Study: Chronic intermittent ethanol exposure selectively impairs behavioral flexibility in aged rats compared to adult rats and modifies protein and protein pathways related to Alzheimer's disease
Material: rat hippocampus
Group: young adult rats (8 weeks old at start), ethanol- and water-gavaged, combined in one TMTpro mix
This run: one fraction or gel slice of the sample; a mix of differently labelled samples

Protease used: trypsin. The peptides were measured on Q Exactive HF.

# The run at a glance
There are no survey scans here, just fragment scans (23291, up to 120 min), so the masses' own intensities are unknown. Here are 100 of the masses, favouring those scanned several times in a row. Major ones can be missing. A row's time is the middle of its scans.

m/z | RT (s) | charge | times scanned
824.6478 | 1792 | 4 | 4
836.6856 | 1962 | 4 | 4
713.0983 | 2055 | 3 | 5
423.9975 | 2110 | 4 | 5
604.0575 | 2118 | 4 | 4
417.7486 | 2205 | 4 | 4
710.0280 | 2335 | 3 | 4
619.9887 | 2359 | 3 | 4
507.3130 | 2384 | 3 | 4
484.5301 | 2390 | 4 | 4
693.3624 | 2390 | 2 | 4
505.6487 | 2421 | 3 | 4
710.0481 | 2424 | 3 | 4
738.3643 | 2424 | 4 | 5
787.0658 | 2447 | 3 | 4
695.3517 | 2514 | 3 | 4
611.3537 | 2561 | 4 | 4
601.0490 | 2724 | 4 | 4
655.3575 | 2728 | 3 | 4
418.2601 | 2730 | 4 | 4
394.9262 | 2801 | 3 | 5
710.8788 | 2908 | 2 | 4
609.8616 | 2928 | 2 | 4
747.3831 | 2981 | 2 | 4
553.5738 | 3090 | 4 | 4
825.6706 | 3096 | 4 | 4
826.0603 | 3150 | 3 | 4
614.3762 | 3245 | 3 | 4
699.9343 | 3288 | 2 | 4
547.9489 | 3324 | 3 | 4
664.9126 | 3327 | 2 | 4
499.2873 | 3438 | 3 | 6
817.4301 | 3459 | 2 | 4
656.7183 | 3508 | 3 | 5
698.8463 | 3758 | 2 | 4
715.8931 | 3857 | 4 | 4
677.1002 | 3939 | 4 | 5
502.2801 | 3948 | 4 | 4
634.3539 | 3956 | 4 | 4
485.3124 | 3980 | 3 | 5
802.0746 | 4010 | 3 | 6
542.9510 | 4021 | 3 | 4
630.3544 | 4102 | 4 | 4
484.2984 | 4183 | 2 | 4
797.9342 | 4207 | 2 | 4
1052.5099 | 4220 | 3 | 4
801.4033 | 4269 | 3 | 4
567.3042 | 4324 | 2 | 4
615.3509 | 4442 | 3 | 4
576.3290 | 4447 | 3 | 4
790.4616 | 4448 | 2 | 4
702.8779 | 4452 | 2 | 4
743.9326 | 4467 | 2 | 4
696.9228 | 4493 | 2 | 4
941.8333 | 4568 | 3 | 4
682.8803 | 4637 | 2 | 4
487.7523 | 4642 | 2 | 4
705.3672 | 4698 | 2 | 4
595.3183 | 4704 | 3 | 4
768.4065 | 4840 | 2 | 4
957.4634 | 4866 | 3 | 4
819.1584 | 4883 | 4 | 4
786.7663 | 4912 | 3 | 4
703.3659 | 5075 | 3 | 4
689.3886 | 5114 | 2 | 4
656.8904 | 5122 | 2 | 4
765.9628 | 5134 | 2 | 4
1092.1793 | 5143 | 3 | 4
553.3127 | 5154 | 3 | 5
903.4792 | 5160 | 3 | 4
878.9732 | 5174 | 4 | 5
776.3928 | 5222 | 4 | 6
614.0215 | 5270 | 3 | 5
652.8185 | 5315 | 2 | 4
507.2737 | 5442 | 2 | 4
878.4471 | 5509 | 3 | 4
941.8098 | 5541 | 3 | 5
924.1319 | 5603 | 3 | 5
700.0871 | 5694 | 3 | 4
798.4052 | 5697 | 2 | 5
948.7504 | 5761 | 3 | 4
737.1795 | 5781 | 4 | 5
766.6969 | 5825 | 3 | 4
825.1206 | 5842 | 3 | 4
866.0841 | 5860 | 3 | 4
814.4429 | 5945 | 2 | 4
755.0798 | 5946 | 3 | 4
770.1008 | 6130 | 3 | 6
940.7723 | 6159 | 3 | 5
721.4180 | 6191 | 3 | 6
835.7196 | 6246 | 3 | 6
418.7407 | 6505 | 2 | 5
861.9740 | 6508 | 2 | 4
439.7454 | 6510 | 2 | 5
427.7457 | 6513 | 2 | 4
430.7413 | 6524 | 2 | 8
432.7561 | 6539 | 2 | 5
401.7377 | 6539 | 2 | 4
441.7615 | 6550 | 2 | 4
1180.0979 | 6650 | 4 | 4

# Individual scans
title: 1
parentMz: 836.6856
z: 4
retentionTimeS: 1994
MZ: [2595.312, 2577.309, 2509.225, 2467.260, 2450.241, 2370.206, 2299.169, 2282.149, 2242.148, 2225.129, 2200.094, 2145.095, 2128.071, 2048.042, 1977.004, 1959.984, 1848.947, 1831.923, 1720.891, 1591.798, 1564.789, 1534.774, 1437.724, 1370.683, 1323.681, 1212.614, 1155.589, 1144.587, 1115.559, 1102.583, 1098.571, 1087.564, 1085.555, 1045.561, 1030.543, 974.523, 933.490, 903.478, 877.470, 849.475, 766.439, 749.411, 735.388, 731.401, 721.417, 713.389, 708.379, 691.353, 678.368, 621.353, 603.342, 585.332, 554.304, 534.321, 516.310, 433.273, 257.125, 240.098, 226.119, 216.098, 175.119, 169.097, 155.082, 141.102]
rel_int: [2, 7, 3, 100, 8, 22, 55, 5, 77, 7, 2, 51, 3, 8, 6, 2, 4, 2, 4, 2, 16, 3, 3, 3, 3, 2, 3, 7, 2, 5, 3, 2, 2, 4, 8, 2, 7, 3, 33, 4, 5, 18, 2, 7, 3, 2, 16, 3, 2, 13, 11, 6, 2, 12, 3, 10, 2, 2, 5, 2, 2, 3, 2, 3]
Shortlist:
#1 (tmtpro)-QTSQQPAGPPAQQRPPPQ(deam)GGPPQPGPGPQR 95%
Protein: Synapsin-1 (Syn1, P09951)
Peak annotations: internal PA-CO (141.10); internal GP (155.08); internal PA (169.10); y1 (175.12); internal SQ (216.10); internal QP (226.12); internal QQ (257.13); b1 (433.27); b2-H2O (516.31); b2 (534.32); y5 (554.30); b3-H2O (603.34); b3 (621.35); internal PPAQQR (678.37); y7-NH3 (691.35); y7 (708.38); a4 (721.42); b4-H2O (731.40); b4 (749.41); a5 (849.48); b5 (877.47); y9 (933.49); b6 (974.52); y10 (1030.54); b7 (1045.56); b8-NH3 (1085.56); y11 (1087.56); b8 (1102.58); y12 (1144.59); y14 (1370.68); y16 (1564.79); y17 (1720.89); y18-NH3 (1831.92); y18 (1848.95); y19-NH3 (1959.98); y19 (1977.00); y20 (2048.04); y21-NH3 (2128.07); y21 (2145.10); y22-NH3 (2225.13); y22 (2242.15); y23-NH3 (2282.15); y23 (2299.17); y24 (2370.21); y25-NH3 (2450.24); y25 (2467.26); y26 (2595.31)

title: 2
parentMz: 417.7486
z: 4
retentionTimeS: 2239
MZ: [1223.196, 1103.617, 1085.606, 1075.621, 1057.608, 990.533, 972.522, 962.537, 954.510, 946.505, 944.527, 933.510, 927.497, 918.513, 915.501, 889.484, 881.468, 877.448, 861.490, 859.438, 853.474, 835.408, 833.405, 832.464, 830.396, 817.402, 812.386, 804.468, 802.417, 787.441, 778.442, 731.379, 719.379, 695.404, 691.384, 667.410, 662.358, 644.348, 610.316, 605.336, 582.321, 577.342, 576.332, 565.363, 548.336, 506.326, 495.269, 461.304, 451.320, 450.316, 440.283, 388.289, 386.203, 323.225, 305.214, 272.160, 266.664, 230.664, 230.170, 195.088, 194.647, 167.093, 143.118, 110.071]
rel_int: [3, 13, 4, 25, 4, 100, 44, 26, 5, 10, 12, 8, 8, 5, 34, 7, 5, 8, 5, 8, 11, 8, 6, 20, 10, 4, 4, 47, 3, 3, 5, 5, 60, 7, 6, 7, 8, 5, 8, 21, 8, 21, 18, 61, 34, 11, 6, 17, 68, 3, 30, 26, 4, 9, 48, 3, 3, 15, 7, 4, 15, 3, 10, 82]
Shortlist:
#1 (tmtpro)-HYGGLTGLNK(tmtpro) 99%
Protein: Phosphoglycerate mutase 1 (Pgam1, P25113) (or a close relative)
Peak annotations: immonium H (110.07); y8^4 (266.66); internal GLT (272.16); whole tag (305.21); internal TGLN (386.20); y1 (451.32); y2-NH3 (548.34); y2 (565.36); a2 (577.34); b2 (605.34); b3-H2O (644.35); b3 (662.36); a4 (691.38); b4 (719.38); a5 (804.47); b5 (832.46); b6-H2O (915.50); b6 (933.51); a7 (962.54); b7-H2O (972.52); b7 (990.53); a8 (1075.62); b8-H2O (1085.61); b8 (1103.62)

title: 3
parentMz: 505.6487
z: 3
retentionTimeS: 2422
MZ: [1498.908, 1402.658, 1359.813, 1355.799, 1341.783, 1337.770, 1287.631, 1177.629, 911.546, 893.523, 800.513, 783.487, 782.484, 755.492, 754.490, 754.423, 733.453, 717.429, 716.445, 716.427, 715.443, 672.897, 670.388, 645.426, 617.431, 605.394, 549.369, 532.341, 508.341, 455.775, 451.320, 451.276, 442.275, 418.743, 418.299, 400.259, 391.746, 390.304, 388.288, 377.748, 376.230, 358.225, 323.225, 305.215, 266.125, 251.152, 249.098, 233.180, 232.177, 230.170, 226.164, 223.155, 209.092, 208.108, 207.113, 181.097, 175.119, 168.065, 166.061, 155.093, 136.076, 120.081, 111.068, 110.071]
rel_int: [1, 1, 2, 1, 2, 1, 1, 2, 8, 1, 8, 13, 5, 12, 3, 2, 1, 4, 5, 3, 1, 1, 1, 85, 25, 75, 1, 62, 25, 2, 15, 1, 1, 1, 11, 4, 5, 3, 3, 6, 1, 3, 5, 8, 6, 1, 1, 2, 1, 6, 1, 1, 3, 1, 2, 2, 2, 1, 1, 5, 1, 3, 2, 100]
Shortlist:
#1 (tmtpro)-LNLHQPGK(tmtpro) 99%
Protein: Contactin associated protein family member 4 (Cntnap4, A0ABK0L7V6)
Peak annotations: immonium H (110.07); internal LH-CO (223.16); y1^2 (226.16); internal LH (251.15); internal HQ (266.13); whole tag (305.22); a1 (390.30); b4^2 (391.75); b1 (418.30); y1 (451.32); b5^2 (455.78); y2 (508.34); b2 (532.34); y3 (605.39); a3 (617.43); b3 (645.43); y4-H2O (715.44); y4-NH3 (716.43); y4 (733.45); a4 (754.49); b4 (782.48); b5-NH3 (893.52)

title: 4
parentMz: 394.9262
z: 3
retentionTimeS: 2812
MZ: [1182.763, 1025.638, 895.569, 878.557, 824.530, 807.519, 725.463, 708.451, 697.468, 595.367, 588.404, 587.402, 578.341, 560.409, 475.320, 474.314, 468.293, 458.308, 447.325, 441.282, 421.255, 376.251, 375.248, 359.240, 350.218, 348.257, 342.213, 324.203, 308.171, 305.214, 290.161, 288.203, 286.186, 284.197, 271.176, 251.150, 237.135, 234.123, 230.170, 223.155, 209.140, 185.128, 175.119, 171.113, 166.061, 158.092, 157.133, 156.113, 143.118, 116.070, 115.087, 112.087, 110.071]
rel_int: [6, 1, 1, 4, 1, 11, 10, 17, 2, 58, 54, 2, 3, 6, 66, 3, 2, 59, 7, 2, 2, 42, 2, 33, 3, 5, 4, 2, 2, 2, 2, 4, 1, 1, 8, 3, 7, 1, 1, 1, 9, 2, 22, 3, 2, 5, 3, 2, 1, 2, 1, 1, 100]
Shortlist:
#1 (tmtpro)-AVLHVALR 99%
Protein: Glucose-6-phosphate isomerase (Gpi, Q6P6V0)
Peak annotations: immonium H (110.07); immonium R-NH3 (112.09); internal VA-CO (143.12); internal AL-CO (157.13); y1-NH3 (158.09); internal VA (171.11); y1 (175.12); internal AL (185.13); internal HV-CO (209.14); internal LH-CO (223.16); internal HV (237.14); internal LH (251.15); y2-NH3 (271.18); internal VAL (284.20); y2 (288.20); whole tag (305.21); internal HVA (308.17); y3-NH3 (342.21); a1 (348.26); internal VLH (350.22); y3 (359.24); b1 (376.25); internal LHVA (421.26); y4-NH3 (441.28); a2 (447.33); y4 (458.31); b2 (475.32); a3 (560.41); y5-NH3 (578.34); b3 (588.40); y5 (595.37); a4 (697.47); y6 (708.45); b4 (725.46); y7 (807.52); b5 (824.53); b6 (895.57); parent (1182.76)

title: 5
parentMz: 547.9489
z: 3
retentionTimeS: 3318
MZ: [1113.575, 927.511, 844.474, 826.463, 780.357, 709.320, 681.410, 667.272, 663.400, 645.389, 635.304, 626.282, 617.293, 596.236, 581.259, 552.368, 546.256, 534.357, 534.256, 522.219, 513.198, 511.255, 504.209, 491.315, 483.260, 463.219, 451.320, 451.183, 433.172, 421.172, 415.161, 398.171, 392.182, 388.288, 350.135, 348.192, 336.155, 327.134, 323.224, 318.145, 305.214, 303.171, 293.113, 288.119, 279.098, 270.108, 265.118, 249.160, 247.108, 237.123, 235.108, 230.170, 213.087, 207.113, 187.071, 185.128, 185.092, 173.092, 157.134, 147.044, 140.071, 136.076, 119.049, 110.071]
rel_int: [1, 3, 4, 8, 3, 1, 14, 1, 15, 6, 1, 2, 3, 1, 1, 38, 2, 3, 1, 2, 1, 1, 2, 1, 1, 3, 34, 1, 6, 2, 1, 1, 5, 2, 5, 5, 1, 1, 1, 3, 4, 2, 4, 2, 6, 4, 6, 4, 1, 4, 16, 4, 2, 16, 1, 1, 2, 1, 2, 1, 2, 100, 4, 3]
Shortlist:
#1 YALYDATYETK(tmtpro) 99%
Protein: Cofilin-1 (Cfl1, P45592)
Peak annotations: immonium Y (136.08); internal AL-CO (157.13); internal AT (173.09); internal AL (185.13); internal DA (187.07); a2 (207.11); b2 (235.11); internal TY-CO (237.12); internal TY-H2O (247.11); internal TY (265.12); internal DAT-H2O (270.11); internal YD (279.10); internal DAT (288.12); internal YE (293.11); whole tag (305.21); internal ATY-H2O (318.15); internal ATY (336.16); b3 (348.19); internal YDA (350.14); internal LYD (392.18); internal YDAT (451.18); y1 (451.32); internal ALYD (463.22); a4 (483.26); b4 (511.26); y2-H2O (534.36); y2 (552.37); b5 (626.28); y3-H2O (663.40); y3 (681.41); b7-H2O (780.36); y4-H2O (826.46); y4 (844.47); y5-H2O (927.51); y7-H2O (1113.58)

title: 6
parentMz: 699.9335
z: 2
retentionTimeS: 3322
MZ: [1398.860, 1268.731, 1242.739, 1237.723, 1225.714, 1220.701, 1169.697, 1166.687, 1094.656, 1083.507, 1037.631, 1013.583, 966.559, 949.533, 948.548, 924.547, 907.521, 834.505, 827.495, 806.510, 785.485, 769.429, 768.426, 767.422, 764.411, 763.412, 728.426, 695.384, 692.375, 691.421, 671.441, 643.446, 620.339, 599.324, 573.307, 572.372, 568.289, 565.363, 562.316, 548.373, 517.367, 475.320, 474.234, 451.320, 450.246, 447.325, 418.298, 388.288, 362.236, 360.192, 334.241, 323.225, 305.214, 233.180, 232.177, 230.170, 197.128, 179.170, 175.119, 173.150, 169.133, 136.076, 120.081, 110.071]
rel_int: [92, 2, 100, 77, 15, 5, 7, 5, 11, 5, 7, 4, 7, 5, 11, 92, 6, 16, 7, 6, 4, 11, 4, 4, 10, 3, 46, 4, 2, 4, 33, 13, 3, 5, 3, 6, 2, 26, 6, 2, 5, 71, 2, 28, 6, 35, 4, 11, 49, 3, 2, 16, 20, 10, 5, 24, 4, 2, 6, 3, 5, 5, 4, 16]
Shortlist:
#1 (tmtpro)-GLPVYNK(tmtpro) 99%
Protein: DET1- and DDB1-associated protein 1 (Dda1, D4AED2)
Peak annotations: immonium Y (136.08); internal PV-CO (169.13); internal PV (197.13); whole tag (305.21); a1 (334.24); internal PVY (360.19); b1 (362.24); a2 (447.33); y1 (451.32); internal PVYN (474.23); b2 (475.32); y2 (565.36); b3 (572.37); a4 (643.45); b4 (671.44); parent-NH3^2 (691.42); y3 (728.43); a5 (806.51); y4 (827.50); b5 (834.51); y5-NH3 (907.52); y5 (924.55); b6 (948.55); y6 (1037.63); parent (1398.86)

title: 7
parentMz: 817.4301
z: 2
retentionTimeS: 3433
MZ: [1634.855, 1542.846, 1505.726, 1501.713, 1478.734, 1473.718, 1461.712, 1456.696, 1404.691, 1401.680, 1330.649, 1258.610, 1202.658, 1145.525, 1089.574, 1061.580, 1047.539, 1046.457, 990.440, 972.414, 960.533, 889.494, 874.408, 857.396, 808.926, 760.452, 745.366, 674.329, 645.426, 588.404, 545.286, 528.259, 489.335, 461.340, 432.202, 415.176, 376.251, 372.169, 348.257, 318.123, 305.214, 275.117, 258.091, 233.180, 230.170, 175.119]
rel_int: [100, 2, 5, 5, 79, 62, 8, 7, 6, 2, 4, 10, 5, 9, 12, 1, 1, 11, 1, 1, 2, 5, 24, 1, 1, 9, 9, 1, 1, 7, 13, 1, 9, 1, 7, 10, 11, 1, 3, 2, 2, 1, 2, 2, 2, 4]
Shortlist:
#1 (tmtpro)-ALVGDEAELPC(cam)R 99%
Protein: Myelin-oligodendrocyte glycoprotein (Mog, Q63345)
Peak annotations: y1 (175.12); whole tag (305.21); y2-NH3 (318.12); a1 (348.26); b1 (376.25); y3-NH3 (415.18); y3 (432.20); a2 (461.34); b2 (489.34); y4-NH3 (528.26); y4 (545.29); b3 (588.40); b4 (645.43); y5 (674.33); y6 (745.37); b5 (760.45); y7 (874.41); b6 (889.49); b7 (960.53); y8-NH3 (972.41); y9 (1046.46); a8 (1061.58); b8 (1089.57); y10 (1145.53); b9 (1202.66); y11 (1258.61)

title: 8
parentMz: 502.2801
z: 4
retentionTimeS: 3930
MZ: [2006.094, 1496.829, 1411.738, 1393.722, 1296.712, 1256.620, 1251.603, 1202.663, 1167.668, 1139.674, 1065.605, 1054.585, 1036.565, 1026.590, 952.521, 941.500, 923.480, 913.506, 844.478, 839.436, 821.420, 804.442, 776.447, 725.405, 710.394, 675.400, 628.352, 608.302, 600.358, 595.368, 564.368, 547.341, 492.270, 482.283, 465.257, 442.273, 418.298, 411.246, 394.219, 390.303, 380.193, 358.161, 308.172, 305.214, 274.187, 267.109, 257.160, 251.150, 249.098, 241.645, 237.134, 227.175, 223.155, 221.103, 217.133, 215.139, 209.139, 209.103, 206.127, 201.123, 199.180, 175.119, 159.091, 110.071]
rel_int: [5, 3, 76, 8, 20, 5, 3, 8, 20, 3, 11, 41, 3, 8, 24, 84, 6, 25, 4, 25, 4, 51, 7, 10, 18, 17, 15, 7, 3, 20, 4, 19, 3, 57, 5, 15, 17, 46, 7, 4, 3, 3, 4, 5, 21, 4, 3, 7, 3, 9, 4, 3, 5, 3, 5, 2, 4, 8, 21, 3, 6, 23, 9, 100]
Shortlist:
#1 (tmtpro)-LEQEHLLEDIAHVR 99%
Protein: Neurofilament heavy polypeptide (Nefh, P16884)
Peak annotations: immonium H (110.07); y1 (175.12); internal LL-CO (199.18); y3^2 (206.13); internal AH (209.10); internal HV-CO (209.14); internal HL-CO (223.16); internal LL (227.18); internal HV (237.13); y4^2 (241.65); internal EH-H2O (249.10); internal HL (251.15); y2-NH3 (257.16); internal EH (267.11); y2 (274.19); whole tag (305.21); internal AHV (308.17); internal LED (358.16); internal EHL (380.19); a1 (390.30); y3-NH3 (394.22); y3 (411.25); b1 (418.30); y4-NH3 (465.26); y4 (482.28); b2 (547.34); y5 (595.37); b3 (675.40); y6 (710.39); a4 (776.45); b4 (804.44); y7-H2O (821.42); y7 (839.44); a5 (913.51); b5 (941.50); y8 (952.52); a6 (1026.59); b6-H2O (1036.57); b6 (1054.59); y9 (1065.61); a7 (1139.67); b7 (1167.67); y10 (1202.66); b8 (1296.71); b9-H2O (1393.72); b9 (1411.74); parent (2006.09)

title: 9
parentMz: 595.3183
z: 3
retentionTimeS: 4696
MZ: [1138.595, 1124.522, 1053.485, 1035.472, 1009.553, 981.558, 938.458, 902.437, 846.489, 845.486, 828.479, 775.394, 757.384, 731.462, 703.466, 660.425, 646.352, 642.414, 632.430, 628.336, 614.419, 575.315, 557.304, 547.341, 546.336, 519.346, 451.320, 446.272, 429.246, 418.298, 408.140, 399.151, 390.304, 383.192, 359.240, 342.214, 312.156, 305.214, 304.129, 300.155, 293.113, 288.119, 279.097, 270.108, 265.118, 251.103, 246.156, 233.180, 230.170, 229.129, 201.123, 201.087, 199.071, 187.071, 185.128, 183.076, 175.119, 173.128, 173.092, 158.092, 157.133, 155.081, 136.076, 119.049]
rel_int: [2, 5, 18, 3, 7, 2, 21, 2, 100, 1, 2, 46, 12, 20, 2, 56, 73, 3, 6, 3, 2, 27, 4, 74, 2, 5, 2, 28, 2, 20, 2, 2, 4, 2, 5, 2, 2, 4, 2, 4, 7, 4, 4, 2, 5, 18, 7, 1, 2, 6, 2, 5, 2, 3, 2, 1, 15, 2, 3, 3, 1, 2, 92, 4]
Shortlist:
#1 (tmtpro)-LELADYEAESLAR 99%
Protein: Regulator of G-protein signaling 7 (Rgs7, P49803)
Peak annotations: immonium Y (136.08); internal LA-CO (157.13); y1-NH3 (158.09); internal EA-CO (173.09); internal SL-CO (173.13); y1 (175.12); internal EA-H2O (183.08); internal LA (185.13); internal AD (187.07); internal EA (201.09); internal SL (201.12); y2-NH3 (229.13); y2 (246.16); internal DY-CO (251.10); internal YE-CO (265.12); internal AES-H2O (270.11); internal DY (279.10); internal AES (288.12); internal YE (293.11); internal LAD (300.16); whole tag (305.21); y3-NH3 (342.21); y3 (359.24); a1 (390.30); internal DYE (408.14); b1 (418.30); y4-NH3 (429.25); y4 (446.27); a2 (519.35); b2 (547.34); y5-H2O (557.30); y5 (575.32); y6-H2O (628.34); a3 (632.43); b3-H2O (642.41); y6 (646.35); b3 (660.43); a4 (703.47); b4 (731.46); y7-H2O (757.38); y7 (775.39); b5-H2O (828.48); b5 (846.49); y8 (938.46); a6 (981.56); b6 (1009.55); y9-H2O (1035.47); y9 (1053.49); y10 (1124.52); b7 (1138.60)

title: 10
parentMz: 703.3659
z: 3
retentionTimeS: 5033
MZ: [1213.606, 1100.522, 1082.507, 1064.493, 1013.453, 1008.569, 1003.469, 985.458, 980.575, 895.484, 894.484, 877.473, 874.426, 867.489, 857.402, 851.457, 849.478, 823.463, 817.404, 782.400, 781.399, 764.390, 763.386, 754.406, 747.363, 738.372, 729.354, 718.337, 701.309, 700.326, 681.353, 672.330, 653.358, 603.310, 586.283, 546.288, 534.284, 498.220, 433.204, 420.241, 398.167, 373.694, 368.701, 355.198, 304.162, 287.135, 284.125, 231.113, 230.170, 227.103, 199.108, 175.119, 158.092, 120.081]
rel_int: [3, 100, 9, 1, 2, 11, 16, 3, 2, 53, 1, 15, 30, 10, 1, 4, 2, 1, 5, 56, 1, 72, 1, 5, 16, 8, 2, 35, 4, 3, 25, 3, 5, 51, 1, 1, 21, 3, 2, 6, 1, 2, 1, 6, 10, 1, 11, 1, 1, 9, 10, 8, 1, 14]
Shortlist:
#1 (tmtpro)-DNFTLIPEGVN(deam)GIEER 99%
Protein: Dihydropyrimidinase-related protein 1 (Crmp1, Q62950)
Peak annotations: immonium F (120.08); y1-NH3 (158.09); y1 (175.12); internal PE-CO (199.11); internal PE (227.10); internal PEG (284.13); y2-NH3 (287.14); y2 (304.16); b1 (420.24); y3 (433.20); internal PEGVN(deam) (498.22); b2 (534.28); y4 (546.29); y5-NH3 (586.28); y5 (603.31); a3 (653.36); b3 (681.35); y6-H2O (700.33); y6-NH3 (701.31); y6 (718.34); a4 (754.41); b4-H2O (764.39); b4 (782.40); y7 (817.40); y8-NH3 (857.40); a5 (867.49); y8 (874.43); b5-H2O (877.47); b5 (895.48); a6 (980.58); y9-H2O (985.46); y9 (1003.47); b6 (1008.57); y10-H2O (1082.51); y10 (1100.52); y11 (1213.61)

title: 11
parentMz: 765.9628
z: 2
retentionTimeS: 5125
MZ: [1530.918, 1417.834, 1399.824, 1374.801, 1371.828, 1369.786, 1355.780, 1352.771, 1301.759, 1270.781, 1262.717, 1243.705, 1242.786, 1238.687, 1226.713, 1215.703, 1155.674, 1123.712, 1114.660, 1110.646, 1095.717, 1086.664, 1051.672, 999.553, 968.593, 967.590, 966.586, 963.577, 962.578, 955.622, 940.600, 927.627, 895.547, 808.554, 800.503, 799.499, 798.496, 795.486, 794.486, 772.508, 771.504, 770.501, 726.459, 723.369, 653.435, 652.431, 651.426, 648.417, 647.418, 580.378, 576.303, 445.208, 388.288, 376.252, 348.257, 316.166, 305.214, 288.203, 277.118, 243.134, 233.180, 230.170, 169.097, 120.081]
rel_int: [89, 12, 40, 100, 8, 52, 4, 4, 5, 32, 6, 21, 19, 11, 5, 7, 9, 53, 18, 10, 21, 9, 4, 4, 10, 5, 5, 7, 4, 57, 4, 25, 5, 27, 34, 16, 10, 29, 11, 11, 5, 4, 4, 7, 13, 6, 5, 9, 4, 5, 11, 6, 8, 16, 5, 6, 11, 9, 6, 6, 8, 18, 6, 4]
Shortlist:
#1 (tmtpro)-AK(tmtpro)FPAFEL 99%
Protein: Glutathione S-transferase LANCL1 (Lancl1, Q9QX69)
Peak annotations: immonium F (120.08); y2-H2O (243.13); whole tag (305.21); internal FPA (316.17); a1 (348.26); b1 (376.25); internal PAFE (445.21); y5 (576.30); y6 (723.37); b2 (808.55); a3 (927.63); b3 (955.62); a5 (1095.72); b5 (1123.71); y7 (1155.67); a6 (1242.79); b6 (1270.78); a7 (1371.83); b7 (1399.82); parent (1530.92)

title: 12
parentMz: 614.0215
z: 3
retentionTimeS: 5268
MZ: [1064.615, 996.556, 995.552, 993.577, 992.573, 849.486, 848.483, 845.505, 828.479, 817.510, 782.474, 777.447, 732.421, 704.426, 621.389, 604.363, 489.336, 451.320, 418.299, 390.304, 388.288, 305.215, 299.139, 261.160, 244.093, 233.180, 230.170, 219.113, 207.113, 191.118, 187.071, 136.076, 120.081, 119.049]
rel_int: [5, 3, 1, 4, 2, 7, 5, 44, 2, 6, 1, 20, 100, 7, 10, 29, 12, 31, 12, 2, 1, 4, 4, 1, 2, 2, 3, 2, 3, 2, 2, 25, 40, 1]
Shortlist:
#1 (tmtpro)-LADQIFAYYK(tmtpro) 99%
Protein: Cytoplasmic FMR1-interacting protein (Cyfip2, A0A0G2JT63)
Peak annotations: immonium F (120.08); immonium Y (136.08); internal AD (187.07); internal FA-CO (191.12); internal FA (219.11); internal DQ (244.09); internal IF (261.16); whole tag (305.22); a1 (390.30); b1 (418.30); y1 (451.32); b2 (489.34); b3 (604.36); a4 (704.43); b4 (732.42); y3 (777.45); a5 (817.51); b5-NH3 (828.48); b5 (845.51); y4 (848.48); b6 (992.57); y5 (995.55)

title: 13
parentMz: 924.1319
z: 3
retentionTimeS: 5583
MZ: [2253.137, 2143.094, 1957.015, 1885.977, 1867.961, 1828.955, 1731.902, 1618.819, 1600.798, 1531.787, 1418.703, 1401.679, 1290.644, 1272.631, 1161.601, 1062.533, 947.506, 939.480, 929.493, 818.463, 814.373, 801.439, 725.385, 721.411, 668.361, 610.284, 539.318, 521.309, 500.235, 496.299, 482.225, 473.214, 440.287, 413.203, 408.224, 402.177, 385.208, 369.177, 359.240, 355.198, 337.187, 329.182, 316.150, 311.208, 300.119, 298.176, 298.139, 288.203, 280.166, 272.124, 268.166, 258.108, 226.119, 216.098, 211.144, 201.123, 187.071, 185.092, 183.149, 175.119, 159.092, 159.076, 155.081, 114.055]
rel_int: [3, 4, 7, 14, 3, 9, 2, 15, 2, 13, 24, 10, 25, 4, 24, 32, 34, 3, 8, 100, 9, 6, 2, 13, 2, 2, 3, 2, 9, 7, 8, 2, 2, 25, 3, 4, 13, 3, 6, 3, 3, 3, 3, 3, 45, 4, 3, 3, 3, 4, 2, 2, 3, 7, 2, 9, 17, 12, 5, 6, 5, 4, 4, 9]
Shortlist:
#1 (ac)-AADISQWAGPLSLQEVDEPPQHALR 99%
Protein: Phosphatidylethanolamine-binding protein 1 (Pebp1, P31044)
Peak annotations: b1 (114.06); internal GP (155.08); internal AD-CO (159.08); immonium W (159.09); y1 (175.12); internal PL-CO (183.15); b2 (185.09); internal AD (187.07); internal IS (201.12); internal PL (211.14); internal SQ (216.10); internal PQ (226.12); internal QE (258.11); internal GPL (268.17); a3 (272.12); internal PLS-H2O (280.17); y2 (288.20); internal DIS-H2O (298.14); internal PLS (298.18); b3 (300.12); internal DIS (316.15); internal ISQ (329.18); internal GPLS (355.20); y3 (359.24); a4 (385.21); internal SQW (402.18); b4 (413.20); internal SQWA (473.21); b5-H2O (482.23); y4 (496.30); b5 (500.24); internal PLSLQ (539.32); b6-H2O (610.28); internal PLSLQE (668.36); y6 (721.41); y7-NH3 (801.44); b7 (814.37); y7 (818.46); y8-H2O (929.49); y8 (947.51); y9 (1062.53); y10 (1161.60); y11-H2O (1272.63); y11 (1290.64); y12-NH3 (1401.68); y12 (1418.70); y13 (1531.79); y14-H2O (1600.80); y14 (1618.82); y15 (1731.90); y16 (1828.96); y17-H2O (1867.96); y17 (1885.98); y18 (1957.02); y19 (2143.09); y20-H2O (2253.14)

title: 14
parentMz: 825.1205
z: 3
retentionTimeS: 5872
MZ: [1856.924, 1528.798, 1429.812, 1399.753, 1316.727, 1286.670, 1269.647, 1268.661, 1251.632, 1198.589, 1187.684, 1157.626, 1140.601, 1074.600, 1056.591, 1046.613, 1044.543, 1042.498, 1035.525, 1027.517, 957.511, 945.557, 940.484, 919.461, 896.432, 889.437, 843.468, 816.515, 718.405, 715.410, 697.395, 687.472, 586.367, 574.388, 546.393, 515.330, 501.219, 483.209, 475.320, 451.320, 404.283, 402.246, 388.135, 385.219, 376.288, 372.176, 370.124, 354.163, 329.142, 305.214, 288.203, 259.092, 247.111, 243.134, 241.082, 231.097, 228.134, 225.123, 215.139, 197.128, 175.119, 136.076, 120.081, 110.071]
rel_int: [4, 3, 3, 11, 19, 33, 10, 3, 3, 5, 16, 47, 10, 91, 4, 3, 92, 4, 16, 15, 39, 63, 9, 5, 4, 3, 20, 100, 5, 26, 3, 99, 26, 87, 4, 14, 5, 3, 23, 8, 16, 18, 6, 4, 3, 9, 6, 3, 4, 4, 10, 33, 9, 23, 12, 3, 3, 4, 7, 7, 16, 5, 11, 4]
Shortlist:
#1 (tmtpro)-VAVLEEELELSNQEALNLR 99%
Protein: Liprin-alpha-3 (Ppfia3, Q91Z79)
Peak annotations: y1 (175.12); internal LE-CO (215.14); internal LE-H2O (225.12); internal LN (228.13); internal EE-CO (231.10); internal EE-H2O (241.08); internal LE (243.13); internal EE (259.09); y2 (288.20); whole tag (305.21); internal LEE-H2O (354.16); internal EEE-H2O (370.12); internal LEE (372.18); a1 (376.29); y3-NH3 (385.22); internal EEE (388.14); y3 (402.25); b1 (404.28); b2 (475.32); internal LEEE (501.22); y4 (515.33); a3 (546.39); b3 (574.39); y5 (586.37); b4 (687.47); y6-H2O (697.40); y6 (715.41); b5 (816.52); y7 (843.47); y8-NH3 (940.48); b6 (945.56); y8 (957.51); y9-NH3 (1027.52); y9 (1044.54); b7-H2O (1056.59); b7 (1074.60); y10-NH3 (1140.60); y10 (1157.63); b8 (1187.68); y11-H2O (1268.66); y11-NH3 (1269.65); y11 (1286.67); b9 (1316.73); y12 (1399.75); b10 (1429.81); y13 (1528.80)

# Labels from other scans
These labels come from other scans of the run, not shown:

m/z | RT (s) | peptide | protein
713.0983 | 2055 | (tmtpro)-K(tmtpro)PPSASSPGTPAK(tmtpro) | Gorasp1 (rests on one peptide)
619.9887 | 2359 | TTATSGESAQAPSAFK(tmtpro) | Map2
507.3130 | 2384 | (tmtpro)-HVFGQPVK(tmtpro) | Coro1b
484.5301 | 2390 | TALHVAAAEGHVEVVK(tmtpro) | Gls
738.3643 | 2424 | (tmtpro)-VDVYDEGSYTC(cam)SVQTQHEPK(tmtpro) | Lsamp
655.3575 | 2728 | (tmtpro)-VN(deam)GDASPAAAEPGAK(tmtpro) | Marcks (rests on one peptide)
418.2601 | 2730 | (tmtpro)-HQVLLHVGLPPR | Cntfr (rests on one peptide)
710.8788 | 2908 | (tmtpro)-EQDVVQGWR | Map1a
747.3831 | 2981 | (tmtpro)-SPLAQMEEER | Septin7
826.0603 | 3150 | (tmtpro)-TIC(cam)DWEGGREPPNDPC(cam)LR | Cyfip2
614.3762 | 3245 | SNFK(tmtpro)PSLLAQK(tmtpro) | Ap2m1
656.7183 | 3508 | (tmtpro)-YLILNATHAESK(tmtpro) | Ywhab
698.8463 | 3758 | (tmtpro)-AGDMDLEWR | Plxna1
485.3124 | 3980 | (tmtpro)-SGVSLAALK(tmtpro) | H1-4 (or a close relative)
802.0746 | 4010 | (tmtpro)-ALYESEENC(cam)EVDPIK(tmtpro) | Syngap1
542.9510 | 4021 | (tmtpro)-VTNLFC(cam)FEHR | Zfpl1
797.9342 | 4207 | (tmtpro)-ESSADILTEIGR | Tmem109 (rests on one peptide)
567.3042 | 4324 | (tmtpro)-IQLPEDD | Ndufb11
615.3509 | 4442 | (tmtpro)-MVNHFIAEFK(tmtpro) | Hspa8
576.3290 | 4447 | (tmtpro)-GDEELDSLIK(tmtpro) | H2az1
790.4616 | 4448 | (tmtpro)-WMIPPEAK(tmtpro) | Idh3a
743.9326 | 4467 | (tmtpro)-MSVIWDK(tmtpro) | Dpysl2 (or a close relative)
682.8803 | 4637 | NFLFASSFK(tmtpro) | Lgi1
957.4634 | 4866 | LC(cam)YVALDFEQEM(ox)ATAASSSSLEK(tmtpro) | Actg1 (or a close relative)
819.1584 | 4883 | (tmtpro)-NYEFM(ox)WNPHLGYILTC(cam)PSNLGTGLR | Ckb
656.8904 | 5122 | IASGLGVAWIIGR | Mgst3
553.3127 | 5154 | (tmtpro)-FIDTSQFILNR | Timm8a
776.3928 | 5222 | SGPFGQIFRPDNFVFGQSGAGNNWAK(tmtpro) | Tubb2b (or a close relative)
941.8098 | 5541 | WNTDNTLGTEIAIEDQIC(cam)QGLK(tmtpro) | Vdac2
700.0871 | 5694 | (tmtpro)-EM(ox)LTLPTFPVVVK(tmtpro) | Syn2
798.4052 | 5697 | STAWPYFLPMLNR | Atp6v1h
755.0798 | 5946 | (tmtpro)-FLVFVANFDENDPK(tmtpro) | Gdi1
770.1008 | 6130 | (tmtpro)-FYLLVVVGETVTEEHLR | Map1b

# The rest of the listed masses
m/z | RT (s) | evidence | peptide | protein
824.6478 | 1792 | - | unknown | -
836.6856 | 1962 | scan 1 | (tmtpro)-QTSQQPAGPPAQQRPPPQ(deam)GGPPQPGPGPQR | Syn1
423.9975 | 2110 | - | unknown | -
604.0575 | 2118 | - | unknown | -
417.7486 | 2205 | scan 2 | (tmtpro)-HYGGLTGLNK(tmtpro) | Pgam1 (or a close relative)
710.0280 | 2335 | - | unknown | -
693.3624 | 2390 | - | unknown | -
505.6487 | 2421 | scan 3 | (tmtpro)-LNLHQPGK(tmtpro) | Cntnap4
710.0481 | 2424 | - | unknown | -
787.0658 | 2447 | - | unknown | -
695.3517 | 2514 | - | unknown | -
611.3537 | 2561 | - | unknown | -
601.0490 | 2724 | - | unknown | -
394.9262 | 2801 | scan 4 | (tmtpro)-AVLHVALR | Gpi
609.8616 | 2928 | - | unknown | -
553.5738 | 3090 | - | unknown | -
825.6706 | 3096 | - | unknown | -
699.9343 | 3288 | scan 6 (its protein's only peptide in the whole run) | (tmtpro)-GLPVYNK(tmtpro) | Dda1 (rests on one peptide)
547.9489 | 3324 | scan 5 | YALYDATYETK(tmtpro) | Cfl1
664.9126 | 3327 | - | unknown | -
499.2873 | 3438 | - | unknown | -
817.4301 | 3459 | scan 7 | (tmtpro)-ALVGDEAELPC(cam)R | Mog
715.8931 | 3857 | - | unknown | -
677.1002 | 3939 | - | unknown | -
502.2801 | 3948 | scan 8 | (tmtpro)-LEQEHLLEDIAHVR | Nefh
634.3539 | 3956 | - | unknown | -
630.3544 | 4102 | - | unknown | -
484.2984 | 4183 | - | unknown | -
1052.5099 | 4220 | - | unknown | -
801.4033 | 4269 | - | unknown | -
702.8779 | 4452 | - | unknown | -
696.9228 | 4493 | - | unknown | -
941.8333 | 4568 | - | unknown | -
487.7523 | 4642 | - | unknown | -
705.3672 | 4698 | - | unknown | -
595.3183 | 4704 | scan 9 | (tmtpro)-LELADYEAESLAR | Rgs7
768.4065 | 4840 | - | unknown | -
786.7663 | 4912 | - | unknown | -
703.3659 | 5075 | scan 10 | (tmtpro)-DNFTLIPEGVN(deam)GIEER | Crmp1
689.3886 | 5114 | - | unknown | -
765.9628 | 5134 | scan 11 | (tmtpro)-AK(tmtpro)FPAFEL | Lancl1
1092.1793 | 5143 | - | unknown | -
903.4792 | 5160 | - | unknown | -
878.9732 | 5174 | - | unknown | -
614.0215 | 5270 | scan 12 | (tmtpro)-LADQIFAYYK(tmtpro) | Cyfip2
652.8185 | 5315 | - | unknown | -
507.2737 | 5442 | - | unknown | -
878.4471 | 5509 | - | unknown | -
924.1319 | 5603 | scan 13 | (ac)-AADISQWAGPLSLQEVDEPPQHALR | Pebp1
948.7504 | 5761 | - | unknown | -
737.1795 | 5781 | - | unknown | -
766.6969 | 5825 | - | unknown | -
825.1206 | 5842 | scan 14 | (tmtpro)-VAVLEEELELSNQEALNLR | Ppfia3
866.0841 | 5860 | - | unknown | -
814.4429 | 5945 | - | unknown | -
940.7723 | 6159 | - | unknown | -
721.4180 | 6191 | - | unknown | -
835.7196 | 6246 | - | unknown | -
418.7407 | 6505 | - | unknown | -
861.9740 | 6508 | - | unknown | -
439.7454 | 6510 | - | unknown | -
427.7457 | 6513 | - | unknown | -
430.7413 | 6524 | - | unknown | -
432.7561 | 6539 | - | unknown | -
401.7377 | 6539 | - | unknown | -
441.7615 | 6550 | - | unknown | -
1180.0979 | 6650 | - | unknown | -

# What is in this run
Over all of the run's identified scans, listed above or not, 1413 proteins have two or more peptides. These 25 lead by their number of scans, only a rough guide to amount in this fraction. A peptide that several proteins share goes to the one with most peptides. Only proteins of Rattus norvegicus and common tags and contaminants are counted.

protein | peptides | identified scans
Tubulin alpha-1A chain (Tuba1a, P68370) (or a close relative) | 17 | 121
Spectrin alpha chain, non-erythrocytic 1 (Sptan1, P16086) | 38 | 60
14-3-3 protein epsilon (Ywhae, P62260) | 10 | 60
Sodium/potassium-transporting ATPase subunit alpha-3 (Atp1a3, P06687) | 25 | 58
Tubulin beta-2B chain (Tubb2b, Q3KRE8) (or a close relative) | 28 | 54
Microtubule-associated protein 2 (Map2, P15146) | 26 | 52
Dynamin-1 (Dnm1, P21575) | 16 | 47
ATP synthase F(1) complex subunit alpha, mitochondrial (Atp5f1a, P15999) | 10 | 46
Microtubule-associated protein 1A (Map1a, P34926) | 27 | 44
Microtubule-associated protein 1B (Map1b, P15205) | 23 | 42
Heat shock cognate 71 kDa protein (Hspa8, P63018) | 14 | 42
Glucose-6-phosphate isomerase (Gpi, Q6P6V0) | 14 | 38
Spectrin beta chain (Sptbn1, A6JQC5) | 27 | 37
Actin, cytoplasmic 2 (Actg1, P63259) | 17 | 32
Sodium/potassium-transporting ATPase subunit beta-1 (Atp1b1, P07340) | 8 | 30
Excitatory amino acid transporter 2 (Slc1a2, P31596) | 12 | 28
Syntaxin-binding protein 1 (Stxbp1, P61765) | 8 | 28
Alpha-internexin (Ina, P23565) | 7 | 27
Cytoplasmic dynein 1 heavy chain 1 (Dync1h1, P38650) | 20 | 26
Clathrin heavy chain 1 (Cltc, P11442) | 19 | 26
Actin-related protein 2/3 complex subunit 2 (Arpc2, P85970) | 4 | 25
Ankyrin 2 (Ank2, A0A0G2KAS9) | 19 | 24
Microtubule-actin cross-linking factor 1 (Macf1, D3ZHV2) | 15 | 24
Pyruvate kinase PKM (Pkm, P11980) | 11 | 24
Rab GDP dissociation inhibitor alpha (Gdi1, P50398) | 9 | 24